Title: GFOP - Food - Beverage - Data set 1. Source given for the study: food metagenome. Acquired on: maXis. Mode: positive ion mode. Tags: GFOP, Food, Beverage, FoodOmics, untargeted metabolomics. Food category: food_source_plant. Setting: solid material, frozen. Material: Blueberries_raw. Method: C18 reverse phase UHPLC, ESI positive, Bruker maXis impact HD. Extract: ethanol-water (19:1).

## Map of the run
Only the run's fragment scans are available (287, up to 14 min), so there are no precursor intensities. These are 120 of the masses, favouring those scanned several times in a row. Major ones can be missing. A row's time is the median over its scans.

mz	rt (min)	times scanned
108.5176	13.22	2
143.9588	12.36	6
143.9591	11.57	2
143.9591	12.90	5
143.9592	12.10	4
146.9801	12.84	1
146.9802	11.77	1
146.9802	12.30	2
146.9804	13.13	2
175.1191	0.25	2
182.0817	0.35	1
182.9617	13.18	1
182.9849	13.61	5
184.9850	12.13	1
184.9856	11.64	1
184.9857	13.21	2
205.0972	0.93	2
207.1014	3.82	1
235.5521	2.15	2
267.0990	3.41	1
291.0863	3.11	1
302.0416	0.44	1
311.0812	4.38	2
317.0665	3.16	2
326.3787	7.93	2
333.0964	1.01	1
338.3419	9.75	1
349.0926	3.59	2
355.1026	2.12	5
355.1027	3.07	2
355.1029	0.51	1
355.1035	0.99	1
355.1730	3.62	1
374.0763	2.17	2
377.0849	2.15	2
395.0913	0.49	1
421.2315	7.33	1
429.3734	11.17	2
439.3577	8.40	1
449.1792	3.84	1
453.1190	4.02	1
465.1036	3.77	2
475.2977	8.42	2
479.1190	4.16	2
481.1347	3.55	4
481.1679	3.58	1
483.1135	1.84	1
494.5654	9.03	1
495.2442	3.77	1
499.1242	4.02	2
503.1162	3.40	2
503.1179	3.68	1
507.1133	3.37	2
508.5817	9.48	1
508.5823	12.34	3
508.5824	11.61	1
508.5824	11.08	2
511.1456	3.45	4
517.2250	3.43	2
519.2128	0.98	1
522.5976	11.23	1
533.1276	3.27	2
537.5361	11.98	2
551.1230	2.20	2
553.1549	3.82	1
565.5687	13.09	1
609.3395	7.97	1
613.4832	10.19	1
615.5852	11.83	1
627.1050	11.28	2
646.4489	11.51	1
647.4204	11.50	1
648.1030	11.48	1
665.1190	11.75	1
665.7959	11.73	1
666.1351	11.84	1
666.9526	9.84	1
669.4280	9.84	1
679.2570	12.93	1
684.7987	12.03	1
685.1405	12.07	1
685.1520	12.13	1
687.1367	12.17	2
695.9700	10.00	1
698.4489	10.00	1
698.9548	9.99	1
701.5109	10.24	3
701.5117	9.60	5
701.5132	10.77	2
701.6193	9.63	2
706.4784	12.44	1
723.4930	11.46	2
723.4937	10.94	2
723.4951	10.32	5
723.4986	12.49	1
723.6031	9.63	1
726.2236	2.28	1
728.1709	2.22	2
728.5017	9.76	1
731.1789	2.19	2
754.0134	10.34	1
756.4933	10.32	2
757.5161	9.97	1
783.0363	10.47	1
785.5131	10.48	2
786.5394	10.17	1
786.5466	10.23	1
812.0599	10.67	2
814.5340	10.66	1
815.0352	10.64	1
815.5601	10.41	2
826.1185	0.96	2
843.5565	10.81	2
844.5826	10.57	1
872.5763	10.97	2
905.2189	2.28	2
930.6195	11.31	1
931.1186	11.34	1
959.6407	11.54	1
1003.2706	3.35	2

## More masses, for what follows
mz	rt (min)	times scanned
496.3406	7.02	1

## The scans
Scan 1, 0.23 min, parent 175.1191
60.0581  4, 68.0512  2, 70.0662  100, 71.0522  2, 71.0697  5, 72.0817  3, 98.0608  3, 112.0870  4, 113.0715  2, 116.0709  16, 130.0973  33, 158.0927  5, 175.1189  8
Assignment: [M+H]+ of Arginine (C6H14N4O2); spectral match. NC(CCCNC(=N)N)C(=O)O No standard was run, so an isomer is possible. (Organic acids and derivatives / Carboxylic acids and derivatives).
Annotated peaks: 72.0817 = C4H10N+; 112.0870 = C5H10N3+ loss of CH5NO2; 116.0709 = C5H10NO2+ loss of CH5N3; 130.0973 = C5H12N3O+ loss of CH3NO; 158.0927 = C6H12N3O2+ loss of NH3; 175.1189 = precursor

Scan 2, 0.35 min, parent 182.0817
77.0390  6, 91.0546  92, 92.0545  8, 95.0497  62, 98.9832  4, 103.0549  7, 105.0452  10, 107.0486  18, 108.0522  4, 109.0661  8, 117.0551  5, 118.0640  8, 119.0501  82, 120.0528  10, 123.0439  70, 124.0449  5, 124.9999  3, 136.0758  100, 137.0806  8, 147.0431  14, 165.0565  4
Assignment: Level 2: Tyrosine | C9H11NO3 | [M+H]+ | NC(Cc1ccc(O)cc1)C(=O)O A positional isomer or stereoisomer could give the same spectrum.
Annotated peaks: 77.0390 = C6H5+ phenyl; 91.0546 = C7H7+ benzyl/tropylium; 95.0497 = C6H7O+ loss of C3H5NO2; 103.0549 = C8H7+ loss of CH5NO3; 107.0486 = C7H7O+ hydroxybenzyl; 117.0551 = C5H9O3+ loss of C4H3N; 119.0501 = C8H7O+ loss of CH5NO2; 123.0439 = C7H7O2+ loss of C2H5NO; 136.0758 = C8H10NO+ tyrosine immonium

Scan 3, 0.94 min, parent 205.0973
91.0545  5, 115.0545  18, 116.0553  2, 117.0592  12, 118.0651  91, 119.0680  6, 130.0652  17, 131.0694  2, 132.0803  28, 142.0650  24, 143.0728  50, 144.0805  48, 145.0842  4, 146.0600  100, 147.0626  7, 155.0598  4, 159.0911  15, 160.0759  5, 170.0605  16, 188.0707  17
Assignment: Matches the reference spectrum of Tryptophan. Formula C11H12N2O2, ion [M+H]+, structure O=C(O)C(N)Cc1c[nH]c2ccccc12. Regioisomers cannot be ruled out by MS2. Class: Organoheterocyclic compounds / Indoles and derivatives.
Annotated peaks: 91.0545 = C7H7+; 115.0545 = C9H7+ loss of C2H6N2O2; 118.0651 = C8H8N+ loss of C3H5NO2; 130.0652 = C9H8N+ indolylmethyl (quinolinium); 132.0803 = C9H10N+ loss of C2H3NO2; 142.0650 = C10H8N+ loss of CH5NO2; 143.0728 = C10H9N+•; 144.0805 = C10H10N+ loss of CH3NO2; 146.0600 = C9H8NO+ loss of C2H5NO; 159.0911 = C10H11N2+ tryptophan immonium; 170.0605 = C11H8NO+ loss of H2O + NH3; 188.0707 = C11H10NO2+ loss of NH3

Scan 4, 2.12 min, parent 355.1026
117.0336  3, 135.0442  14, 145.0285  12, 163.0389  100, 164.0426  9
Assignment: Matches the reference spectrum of Chlorogenic Acid. Formula C16H18O9, ion [M+H]+, structure O=C(C=Cc1ccc(O)c(O)c1)OC1CC(O)(C(=O)O)CC(O)C1O. The spectrum does not separate it from Cryptochlorogenic acid (O=C(C=Cc1ccc(O)c(O)c1)OC1C(O)CC(O)(C(=O)O)CC1O). (Organic oxygen compounds > Organooxygen compounds).
Annotated peaks: 117.0336 = C8H5O+; 135.0442 = C8H7O2+; 145.0285 = C9H5O2+; 163.0389 = C9H7O3+

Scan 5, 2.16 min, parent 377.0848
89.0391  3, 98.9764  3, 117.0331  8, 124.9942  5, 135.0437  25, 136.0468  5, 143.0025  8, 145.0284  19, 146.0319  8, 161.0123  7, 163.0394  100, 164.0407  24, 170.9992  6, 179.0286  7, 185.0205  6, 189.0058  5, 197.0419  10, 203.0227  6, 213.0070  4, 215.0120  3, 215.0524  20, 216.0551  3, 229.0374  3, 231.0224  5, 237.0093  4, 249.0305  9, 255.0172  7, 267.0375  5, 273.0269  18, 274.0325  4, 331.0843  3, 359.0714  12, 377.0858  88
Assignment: Elutes with scan 4, and the two masses fit one molecule, C16H18O9, as [M+H]+ there and [M+Na]+ here. [M+Na]+ of C16H18O9: Chlorogenic Acid, O=C(C=Cc1ccc(O)c(O)c1)OC1CC(O)(C(=O)O)CC(O)C1O, or an isomer much like it. (p = 0.98).
Annotated peaks: 117.0331 = C8H5O+; 135.0437 = C8H7O2+; 145.0284 = C9H5O2+; 163.0394 = C9H7O3+; 185.0205 = C9H6NaO3+; 197.0419 = C7H10NaO5+; 215.0524 = C7H12NaO6+; 377.0858 = precursor
Candidates for C16H18O9 [M+Na]+, with the chance of each: 0.45 Chlorogenic Acid, O=C(C=Cc1ccc(O)c(O)c1)OC1CC(O)(C(=O)O)CC(O)C1O; 0.13 Cryptochlorogenic acid, O=C(C=Cc1ccc(O)c(O)c1)OC1C(O)CC(O)(C(=O)O)CC1O; 0.05 1-Caffeoylquinic acid, O=C(C=Cc1ccc(O)c(O)c1)OC1(C(=O)O)CC(O)C(O)C(O)C1; 0.37 something else

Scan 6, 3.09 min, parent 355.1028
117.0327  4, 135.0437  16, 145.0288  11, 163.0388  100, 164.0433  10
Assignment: Neutral formula C16H18O9 ([M+H]+); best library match Chlorogenic Acid, SMILES O=C(C=Cc1ccc(O)c(O)c1)OC1CC(O)(C(=O)O)CC(O)C1O. Could also be Cryptochlorogenic acid (O=C(C=Cc1ccc(O)c(O)c1)OC1C(O)CC(O)(C(=O)O)CC1O). (Organic oxygen compounds / Organooxygen compounds).
Annotated peaks: 117.0327 = C8H5O+; 135.0437 = C8H7O2+; 145.0288 = C9H5O2+; 163.0388 = C9H7O3+

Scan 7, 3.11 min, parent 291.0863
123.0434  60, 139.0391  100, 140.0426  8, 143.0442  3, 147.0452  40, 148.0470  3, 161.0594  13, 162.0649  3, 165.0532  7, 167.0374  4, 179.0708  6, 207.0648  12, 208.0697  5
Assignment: Putatively epicatechin (C15H14O6, [M+H]+): Oc1cc(O)c2c(c1)OC(c1ccc(O)c(O)c1)C(O)C2 The spectrum does not separate it from 3`,4,4`,5,7-Pentahydroxyflavan (Oc1cc(O)c2c(c1)OC(c1ccc(O)c(O)c1)CC2O). Belongs to Phenylpropanoids and polyketides > Flavonoids.
Annotated peaks: 123.0434 = C7H7O2+; 139.0391 = C7H7O3+; 147.0452 = C9H7O2+; 161.0594 = C10H9O2+; 179.0708 = C10H11O3+; 207.0648 = C11H11O4+ loss of C4H4O2

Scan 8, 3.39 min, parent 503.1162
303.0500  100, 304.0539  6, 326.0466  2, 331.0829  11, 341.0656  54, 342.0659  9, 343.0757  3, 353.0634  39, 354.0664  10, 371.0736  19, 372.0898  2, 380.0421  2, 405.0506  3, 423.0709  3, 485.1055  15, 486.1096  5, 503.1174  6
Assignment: Likely formula C22H24O12 ([M+Na]+, ion C22H24NaO12+). This ion alone may not settle the call. (p = 0.92).
Annotated peaks: 303.0500 = C15H11O7+; 341.0656 = C18H13O7+; 353.0634 = C17H14NaO7+; 371.0736 = C17H16NaO8+; 485.1055 = C22H22NaO11+ loss of H2O; 503.1174 = precursor

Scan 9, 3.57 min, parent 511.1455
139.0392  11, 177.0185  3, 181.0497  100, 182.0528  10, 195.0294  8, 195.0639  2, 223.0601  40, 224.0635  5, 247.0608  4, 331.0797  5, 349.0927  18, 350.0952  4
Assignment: Likely formula C23H26O13 ([M+H]+, ion C23H27O13+). (p = 0.99).
Annotated peaks: 139.0392 = C7H7O3+; 181.0497 = C9H9O4+; 195.0294 = C9H7O5+; 223.0601 = C11H11O5+; 247.0608 = C13H11O5+; 349.0927 = C17H17O8+
Candidates for C23H26O13 [M+H]+, with the chance of each: 0.10 COc1cc(C(=O)C(=Cc2c(O)cc(O)cc2O)OC2OC(CO)C(O)C(O)C2O)cc(OC)c1O; 0.90 something else

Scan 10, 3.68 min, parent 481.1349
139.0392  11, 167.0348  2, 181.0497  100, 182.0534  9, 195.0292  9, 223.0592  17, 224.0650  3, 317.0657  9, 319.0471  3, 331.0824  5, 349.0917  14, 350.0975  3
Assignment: Likely formula C22H24O12 ([M+H]+, ion C22H25O12+). (p = 0.99).
Annotated peaks: 139.0392 = C7H7O3+; 181.0497 = C9H9O4+; 195.0292 = C9H7O5+; 317.0657 = C16H13O7+; 331.0824 = C17H15O7+; 349.0917 = C17H17O8+

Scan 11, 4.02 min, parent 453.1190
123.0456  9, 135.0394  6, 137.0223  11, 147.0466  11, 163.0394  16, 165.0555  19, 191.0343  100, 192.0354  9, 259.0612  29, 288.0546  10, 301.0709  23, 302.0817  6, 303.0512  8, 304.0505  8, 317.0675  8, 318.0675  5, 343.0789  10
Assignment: Tentatively Cinchonain-Ib, O=C1CC(c2ccc(O)c(O)c2)c2c(cc(O)c3c2OC(c2ccc(O)c(O)c2)C(O)C3)O1 (C24H20O9, [M+H]+). (p = 0.65). Likely class: Flavonoids.
Annotated peaks: 163.0394 = C9H7O3+; 165.0555 = C9H9O3+; 191.0343 = C10H7O4+; 259.0612 = C14H11O5+; 301.0709 = C16H13O6+; 303.0512 = C15H11O7+
Candidates for C24H20O9 [M+H]+, with the chance of each: 0.65 Cinchonain-Ib, O=C1CC(c2ccc(O)c(O)c2)c2c(cc(O)c3c2OC(c2ccc(O)c(O)c2)C(O)C3)O1; 0.05 cinchonain Id, O=C1CC(c2ccc(O)c(O)c2)c2c(O)cc3c(c2O1)CC(O)C(c1ccc(O)c(O)c1)O3; 0.04 O=C1CC(c2ccc(O)c(O)c2)c2c(cc3c(c2O)CC(O)C(c2ccc(O)c(O)c2)O3)O1; 0.26 something else

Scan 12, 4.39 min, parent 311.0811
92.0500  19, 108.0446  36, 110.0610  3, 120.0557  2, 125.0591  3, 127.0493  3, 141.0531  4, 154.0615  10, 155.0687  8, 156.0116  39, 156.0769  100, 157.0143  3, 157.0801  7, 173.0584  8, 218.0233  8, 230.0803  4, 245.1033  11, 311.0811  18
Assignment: [M+H]+ of C12H14N4O4S, probably Sulfadimethoxine, COc1cc(NS(=O)(=O)c2ccc(N)cc2)nc(OC)n1. (p = 0.79). Likely class: Benzene and substituted derivatives.
Annotated peaks: 92.0500 = C6H6N+; 108.0446 = C6H6NO+; 154.0615 = C6H8N3O2+; 156.0116 = C6H6NO2S+; 156.0769 = C6H10N3O2+; 218.0233 = C6H8N3O4S+ loss of C6H7N; 245.1033 = C12H13N4O2+ loss of H2O2S; 311.0811 = precursor
Candidates for C12H14N4O4S [M+H]+, with the chance of each: 0.79 Sulfadimethoxine, COc1cc(NS(=O)(=O)c2ccc(N)cc2)nc(OC)n1; 0.09 sulphamoprine, COc1cc(OC)nc(NS(=O)(=O)c2ccc(N)cc2)n1; 0.05 Sulfadoxine, COc1ncnc(NS(=O)(=O)c2ccc(N)cc2)c1OC; 0.07 something else

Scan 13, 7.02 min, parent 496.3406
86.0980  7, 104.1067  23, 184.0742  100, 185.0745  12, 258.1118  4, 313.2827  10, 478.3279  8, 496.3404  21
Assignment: LPC 16:0, C24H50NO7P, [M+H]+; lysophosphatidylcholine by its class-specific fragments. The spectrum gives chain length, not branching or attachment site.
Annotated peaks: 104.1067 = C5H14NO+; 184.0742 = C5H15NO4P+; 478.3279 = C24H49NO6P+ loss of H2O; 496.3404 = precursor

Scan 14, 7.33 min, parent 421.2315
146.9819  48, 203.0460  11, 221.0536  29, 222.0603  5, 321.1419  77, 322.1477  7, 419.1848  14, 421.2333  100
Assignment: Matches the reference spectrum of Tri(butoxyethyl)phosphate. Formula C18H39O7P, ion [M+Na]+, structure C(COCCCC)OP(=O)(OCCOCCCC)OCCOCCCC.
Annotated peaks: 146.9819 = C2H5NaO4P+; 421.2333 = precursor

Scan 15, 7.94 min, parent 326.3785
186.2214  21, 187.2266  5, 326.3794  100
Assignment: [M]+ of C22H48N: Didecyl-dimethylammonium, CCCCCCCCCC[N+](C)(C)CCCCCCCCCC, or an isomer much like it. (p = 0.96).
Annotated peaks: 186.2214 = C12H28N+; 326.3794 = precursor

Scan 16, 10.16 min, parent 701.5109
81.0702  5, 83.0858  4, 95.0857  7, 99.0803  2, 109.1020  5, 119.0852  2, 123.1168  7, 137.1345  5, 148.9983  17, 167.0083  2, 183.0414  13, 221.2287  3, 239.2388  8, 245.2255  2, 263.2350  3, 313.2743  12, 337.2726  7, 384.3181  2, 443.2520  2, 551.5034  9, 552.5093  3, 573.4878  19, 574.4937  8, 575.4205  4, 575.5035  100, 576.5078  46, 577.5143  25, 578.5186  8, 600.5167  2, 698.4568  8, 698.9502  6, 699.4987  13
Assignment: [M+H]+ of C39H73O8P; a weak lead is CCCCCC=CCC=CCCCCCCCC(=O)OCC(COP(=O)(O)OCC)OC(=O)CCCCCCCCCCCCCCC or something close to it. (p = 0.53). Likely class: Glycerophospholipids.
Annotated peaks: 81.0702 = C6H9+; 95.0857 = C7H11+; 109.1020 = C8H13+; 123.1168 = C9H15+; 183.0414 = C5H12O5P+; 313.2743 = C19H37O3+; 551.5034 = C35H67O4+; 573.4878 = C37H65O4+; 575.5035 = C37H67O4+

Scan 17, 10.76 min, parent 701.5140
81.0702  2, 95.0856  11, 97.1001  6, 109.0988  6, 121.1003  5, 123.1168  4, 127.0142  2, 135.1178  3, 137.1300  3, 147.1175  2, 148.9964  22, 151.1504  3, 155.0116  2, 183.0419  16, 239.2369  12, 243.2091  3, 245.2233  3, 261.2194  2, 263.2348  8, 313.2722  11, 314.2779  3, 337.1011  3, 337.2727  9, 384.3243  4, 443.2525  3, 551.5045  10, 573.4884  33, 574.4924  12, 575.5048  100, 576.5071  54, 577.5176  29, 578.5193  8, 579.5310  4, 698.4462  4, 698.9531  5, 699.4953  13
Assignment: [M+H]+ of C39H73O8P; a weak lead is 1-palmitoyl-2-linoleoyl-glycero-3-phosphoethanol, CCCCCC=CCC=CCCCCCCCC(=O)OC(COC(=O)CCCCCCCCCCCCCCC)COP(=O)(O)OCC or something close to it. (p = 0.54). Likely class: Glycerophospholipids.
Annotated peaks: 95.0856 = C7H11+; 121.1003 = C9H13+; 183.0419 = C5H12O5P+; 239.2369 = C16H31O+; 551.5045 = C35H67O4+; 573.4884 = C37H65O4+; 575.5048 = C37H67O4+; 577.5176 = C37H69O4+

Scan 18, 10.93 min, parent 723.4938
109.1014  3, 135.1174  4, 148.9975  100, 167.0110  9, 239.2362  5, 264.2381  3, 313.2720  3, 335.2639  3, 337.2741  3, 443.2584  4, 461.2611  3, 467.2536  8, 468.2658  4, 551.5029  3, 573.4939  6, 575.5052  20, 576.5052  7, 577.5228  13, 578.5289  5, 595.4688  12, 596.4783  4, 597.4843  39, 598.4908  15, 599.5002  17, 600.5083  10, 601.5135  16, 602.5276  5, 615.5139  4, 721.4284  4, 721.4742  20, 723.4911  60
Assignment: [M+Na]+ of C39H73O8P; a weak lead is CCCCCC=CCC=CCCCCCCCC(=O)OCC(COP(=O)(O)OCC)OC(=O)CCCCCCCCCCCCCCC or something close to it. (p = 0.52). Likely class: Glycerophospholipids.
Annotated peaks: 135.1174 = C10H15+; 148.9975 = C2H7NaO4P+; 239.2362 = C16H31O+; 467.2536 = C23H41NaO6P+; 575.5052 = C37H67O4+; 599.5002 = C37H68NaO4+; 723.4911 = precursor

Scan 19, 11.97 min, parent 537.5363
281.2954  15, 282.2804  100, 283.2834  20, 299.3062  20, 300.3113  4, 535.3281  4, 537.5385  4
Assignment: [M+H]+ of C34H68N2O2; a weak lead is N-[2-(hexadecanoylamino)ethyl]hexadecanamide, CCCCCCCCCCCCCCCC(=O)NCCNC(=O)CCCCCCCCCCCCCCC or something close to it. (p = 0.68).
Annotated peaks: 281.2954 = C18H37N2+; 282.2804 = C18H36NO+; 299.3062 = C18H39N2O+; 537.5385 = precursor

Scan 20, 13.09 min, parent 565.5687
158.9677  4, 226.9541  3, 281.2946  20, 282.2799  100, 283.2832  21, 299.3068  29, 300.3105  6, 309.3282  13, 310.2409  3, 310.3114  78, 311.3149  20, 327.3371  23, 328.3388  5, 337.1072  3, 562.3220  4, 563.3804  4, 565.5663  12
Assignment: [M+H]+ of C36H72N2O2; a weak lead is N-[2-(hexadecanoylamino)ethyl]octadecanamide, CCCCCCCCCCCCCCCCCC(=O)NCCNC(=O)CCCCCCCCCCCCCCC or something close to it. (p = 0.64). Likely class: Fatty Acyls.
Annotated peaks: 281.2946 = C18H37N2+; 282.2799 = C18H36NO+; 299.3068 = C18H39N2O+; 310.3114 = C20H40NO+; 327.3371 = C20H43N2O+; 565.5663 = precursor

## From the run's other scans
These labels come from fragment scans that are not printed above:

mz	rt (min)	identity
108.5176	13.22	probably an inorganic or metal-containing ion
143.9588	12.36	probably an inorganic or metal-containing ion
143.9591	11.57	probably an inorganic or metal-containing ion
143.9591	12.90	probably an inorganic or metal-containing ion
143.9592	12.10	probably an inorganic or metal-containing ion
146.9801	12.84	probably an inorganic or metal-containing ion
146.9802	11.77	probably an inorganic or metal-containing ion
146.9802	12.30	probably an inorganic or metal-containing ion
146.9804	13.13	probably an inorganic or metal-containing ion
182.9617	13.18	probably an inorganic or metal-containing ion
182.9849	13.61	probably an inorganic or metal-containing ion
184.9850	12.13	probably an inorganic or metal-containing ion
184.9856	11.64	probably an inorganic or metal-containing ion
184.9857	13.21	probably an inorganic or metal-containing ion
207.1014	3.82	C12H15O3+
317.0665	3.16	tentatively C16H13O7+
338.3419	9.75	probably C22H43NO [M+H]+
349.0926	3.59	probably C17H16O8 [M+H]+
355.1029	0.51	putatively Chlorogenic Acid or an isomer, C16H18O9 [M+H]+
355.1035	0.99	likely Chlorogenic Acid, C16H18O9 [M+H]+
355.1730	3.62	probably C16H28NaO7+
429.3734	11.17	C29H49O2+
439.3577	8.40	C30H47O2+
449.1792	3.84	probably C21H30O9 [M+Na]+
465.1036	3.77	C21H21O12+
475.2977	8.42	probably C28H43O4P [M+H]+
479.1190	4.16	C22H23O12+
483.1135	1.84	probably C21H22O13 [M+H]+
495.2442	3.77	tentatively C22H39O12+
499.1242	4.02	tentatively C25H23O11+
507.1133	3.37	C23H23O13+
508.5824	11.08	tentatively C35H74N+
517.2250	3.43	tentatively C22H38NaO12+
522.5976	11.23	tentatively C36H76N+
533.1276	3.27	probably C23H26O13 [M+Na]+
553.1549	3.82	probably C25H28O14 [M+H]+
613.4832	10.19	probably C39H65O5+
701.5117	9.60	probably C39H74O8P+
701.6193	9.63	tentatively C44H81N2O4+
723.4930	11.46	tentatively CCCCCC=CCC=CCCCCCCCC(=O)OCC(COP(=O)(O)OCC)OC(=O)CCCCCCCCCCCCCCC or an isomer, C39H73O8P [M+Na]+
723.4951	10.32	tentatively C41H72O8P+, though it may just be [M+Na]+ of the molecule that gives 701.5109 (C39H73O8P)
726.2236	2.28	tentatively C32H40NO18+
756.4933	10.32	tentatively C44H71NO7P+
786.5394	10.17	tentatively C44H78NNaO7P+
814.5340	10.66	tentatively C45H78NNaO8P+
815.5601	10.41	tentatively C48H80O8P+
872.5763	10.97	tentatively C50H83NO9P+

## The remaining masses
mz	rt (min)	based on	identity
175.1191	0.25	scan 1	putatively Arginine, C6H14N4O2 [M+H]+
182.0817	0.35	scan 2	putatively Tyrosine, C9H11NO3 [M+H]+
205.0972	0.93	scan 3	putatively Tryptophan, C11H12N2O2 [M+H]+
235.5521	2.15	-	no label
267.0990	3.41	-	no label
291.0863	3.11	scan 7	putatively epicatechin or an isomer, C15H14O6 [M+H]+
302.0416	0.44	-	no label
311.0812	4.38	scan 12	likely Sulfadimethoxine, C12H14N4O4S [M+H]+, often an added standard
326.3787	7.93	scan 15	Didecyl-dimethylammonium or an isomer, C22H48N [M]+, usually a lab contaminant
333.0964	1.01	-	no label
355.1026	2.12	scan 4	putatively Chlorogenic Acid or an isomer, C16H18O9 [M+H]+
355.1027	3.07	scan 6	putatively Chlorogenic Acid or an isomer, C16H18O9 [M+H]+
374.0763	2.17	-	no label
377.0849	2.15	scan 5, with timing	probably [M+Na]+ of the molecule that gives 355.1026 (putatively Chlorogenic Acid or an isomer)
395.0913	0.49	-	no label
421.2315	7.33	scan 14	putatively Tri(butoxyethyl)phosphate, C18H39O7P [M+Na]+, usually a lab contaminant
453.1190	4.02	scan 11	tentatively Cinchonain-Ib, C24H20O9 [M+H]+
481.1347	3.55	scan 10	probably C22H24O12 [M+H]+
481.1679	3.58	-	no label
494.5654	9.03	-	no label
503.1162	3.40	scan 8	probably C22H24O12 [M+Na]+
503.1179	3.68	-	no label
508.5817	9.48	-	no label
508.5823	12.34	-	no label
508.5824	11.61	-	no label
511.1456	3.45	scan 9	probably C23H26O13 [M+H]+
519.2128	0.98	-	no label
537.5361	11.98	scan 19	tentatively N-[2-(hexadecanoylamino)ethyl]hexadecanamide or an isomer, C34H68N2O2 [M+H]+, usually a lab contaminant
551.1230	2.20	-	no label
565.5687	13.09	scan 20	tentatively N-[2-(hexadecanoylamino)ethyl]octadecanamide or an isomer, C36H72N2O2 [M+H]+, usually a lab contaminant
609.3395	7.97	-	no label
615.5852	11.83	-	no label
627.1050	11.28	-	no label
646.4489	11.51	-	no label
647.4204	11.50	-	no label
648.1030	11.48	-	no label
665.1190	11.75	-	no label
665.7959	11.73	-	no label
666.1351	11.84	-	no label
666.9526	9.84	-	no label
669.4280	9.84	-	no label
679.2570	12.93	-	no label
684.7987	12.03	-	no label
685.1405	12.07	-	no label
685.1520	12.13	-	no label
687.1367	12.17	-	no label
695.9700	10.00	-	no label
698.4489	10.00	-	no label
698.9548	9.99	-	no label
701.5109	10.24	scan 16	tentatively CCCCCC=CCC=CCCCCCCCC(=O)OCC(COP(=O)(O)OCC)OC(=O)CCCCCCCCCCCCCCC or an isomer, C39H73O8P [M+H]+
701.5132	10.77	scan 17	tentatively 1-palmitoyl-2-linoleoyl-glycero-3-phosphoethanol or an isomer, C39H73O8P [M+H]+
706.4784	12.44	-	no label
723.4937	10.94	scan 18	tentatively CCCCCC=CCC=CCCCCCCCC(=O)OCC(COP(=O)(O)OCC)OC(=O)CCCCCCCCCCCCCCC or an isomer, C39H73O8P [M+Na]+
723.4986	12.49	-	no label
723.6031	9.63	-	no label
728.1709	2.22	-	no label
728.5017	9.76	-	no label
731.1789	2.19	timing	probably [2M+Na]+ of the molecule that gives 355.1026 (putatively Chlorogenic Acid or an isomer)
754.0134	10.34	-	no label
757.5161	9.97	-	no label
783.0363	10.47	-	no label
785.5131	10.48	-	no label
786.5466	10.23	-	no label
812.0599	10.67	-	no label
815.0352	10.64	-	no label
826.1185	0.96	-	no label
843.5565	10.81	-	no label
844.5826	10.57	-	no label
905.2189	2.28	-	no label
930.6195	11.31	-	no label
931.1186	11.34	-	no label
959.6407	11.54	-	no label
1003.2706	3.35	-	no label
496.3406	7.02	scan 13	LPC 16:0, C24H50NO7P [M+H]+

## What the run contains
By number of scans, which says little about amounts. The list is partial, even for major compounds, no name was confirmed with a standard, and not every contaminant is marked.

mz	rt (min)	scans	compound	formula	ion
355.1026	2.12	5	putatively Chlorogenic Acid or an isomer	C16H18O9	[M+H]+
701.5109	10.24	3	tentatively CCCCCC=CCC=CCCCCCCCC(=O)OCC(COP(=O)(O)OCC)OC(=O)CCCCCCCCCCCCCCC or an isomer	C39H73O8P	[M+H]+
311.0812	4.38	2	likely Sulfadimethoxine, often an added standard	C12H14N4O4S	[M+H]+
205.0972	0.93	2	putatively Tryptophan	C11H12N2O2	[M+H]+
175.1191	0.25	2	putatively Arginine	C6H14N4O2	[M+H]+
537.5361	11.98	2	tentatively N-[2-(hexadecanoylamino)ethyl]hexadecanamide or an isomer, usually a lab contaminant	C34H68N2O2	[M+H]+
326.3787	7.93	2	Didecyl-dimethylammonium or an isomer, usually a lab contaminant	C22H48N	[M]+
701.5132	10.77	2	tentatively 1-palmitoyl-2-linoleoyl-glycero-3-phosphoethanol or an isomer	C39H73O8P	[M+H]+
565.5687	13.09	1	tentatively N-[2-(hexadecanoylamino)ethyl]octadecanamide or an isomer, usually a lab contaminant	C36H72N2O2	[M+H]+
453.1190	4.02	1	tentatively Cinchonain-Ib	C24H20O9	[M+H]+
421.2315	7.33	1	putatively Tri(butoxyethyl)phosphate, usually a lab contaminant	C18H39O7P	[M+Na]+
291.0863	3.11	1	putatively epicatechin or an isomer	C15H14O6	[M+H]+
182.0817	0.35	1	putatively Tyrosine	C9H11NO3	[M+H]+
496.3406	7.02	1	LPC 16:0	C24H50NO7P	[M+H]+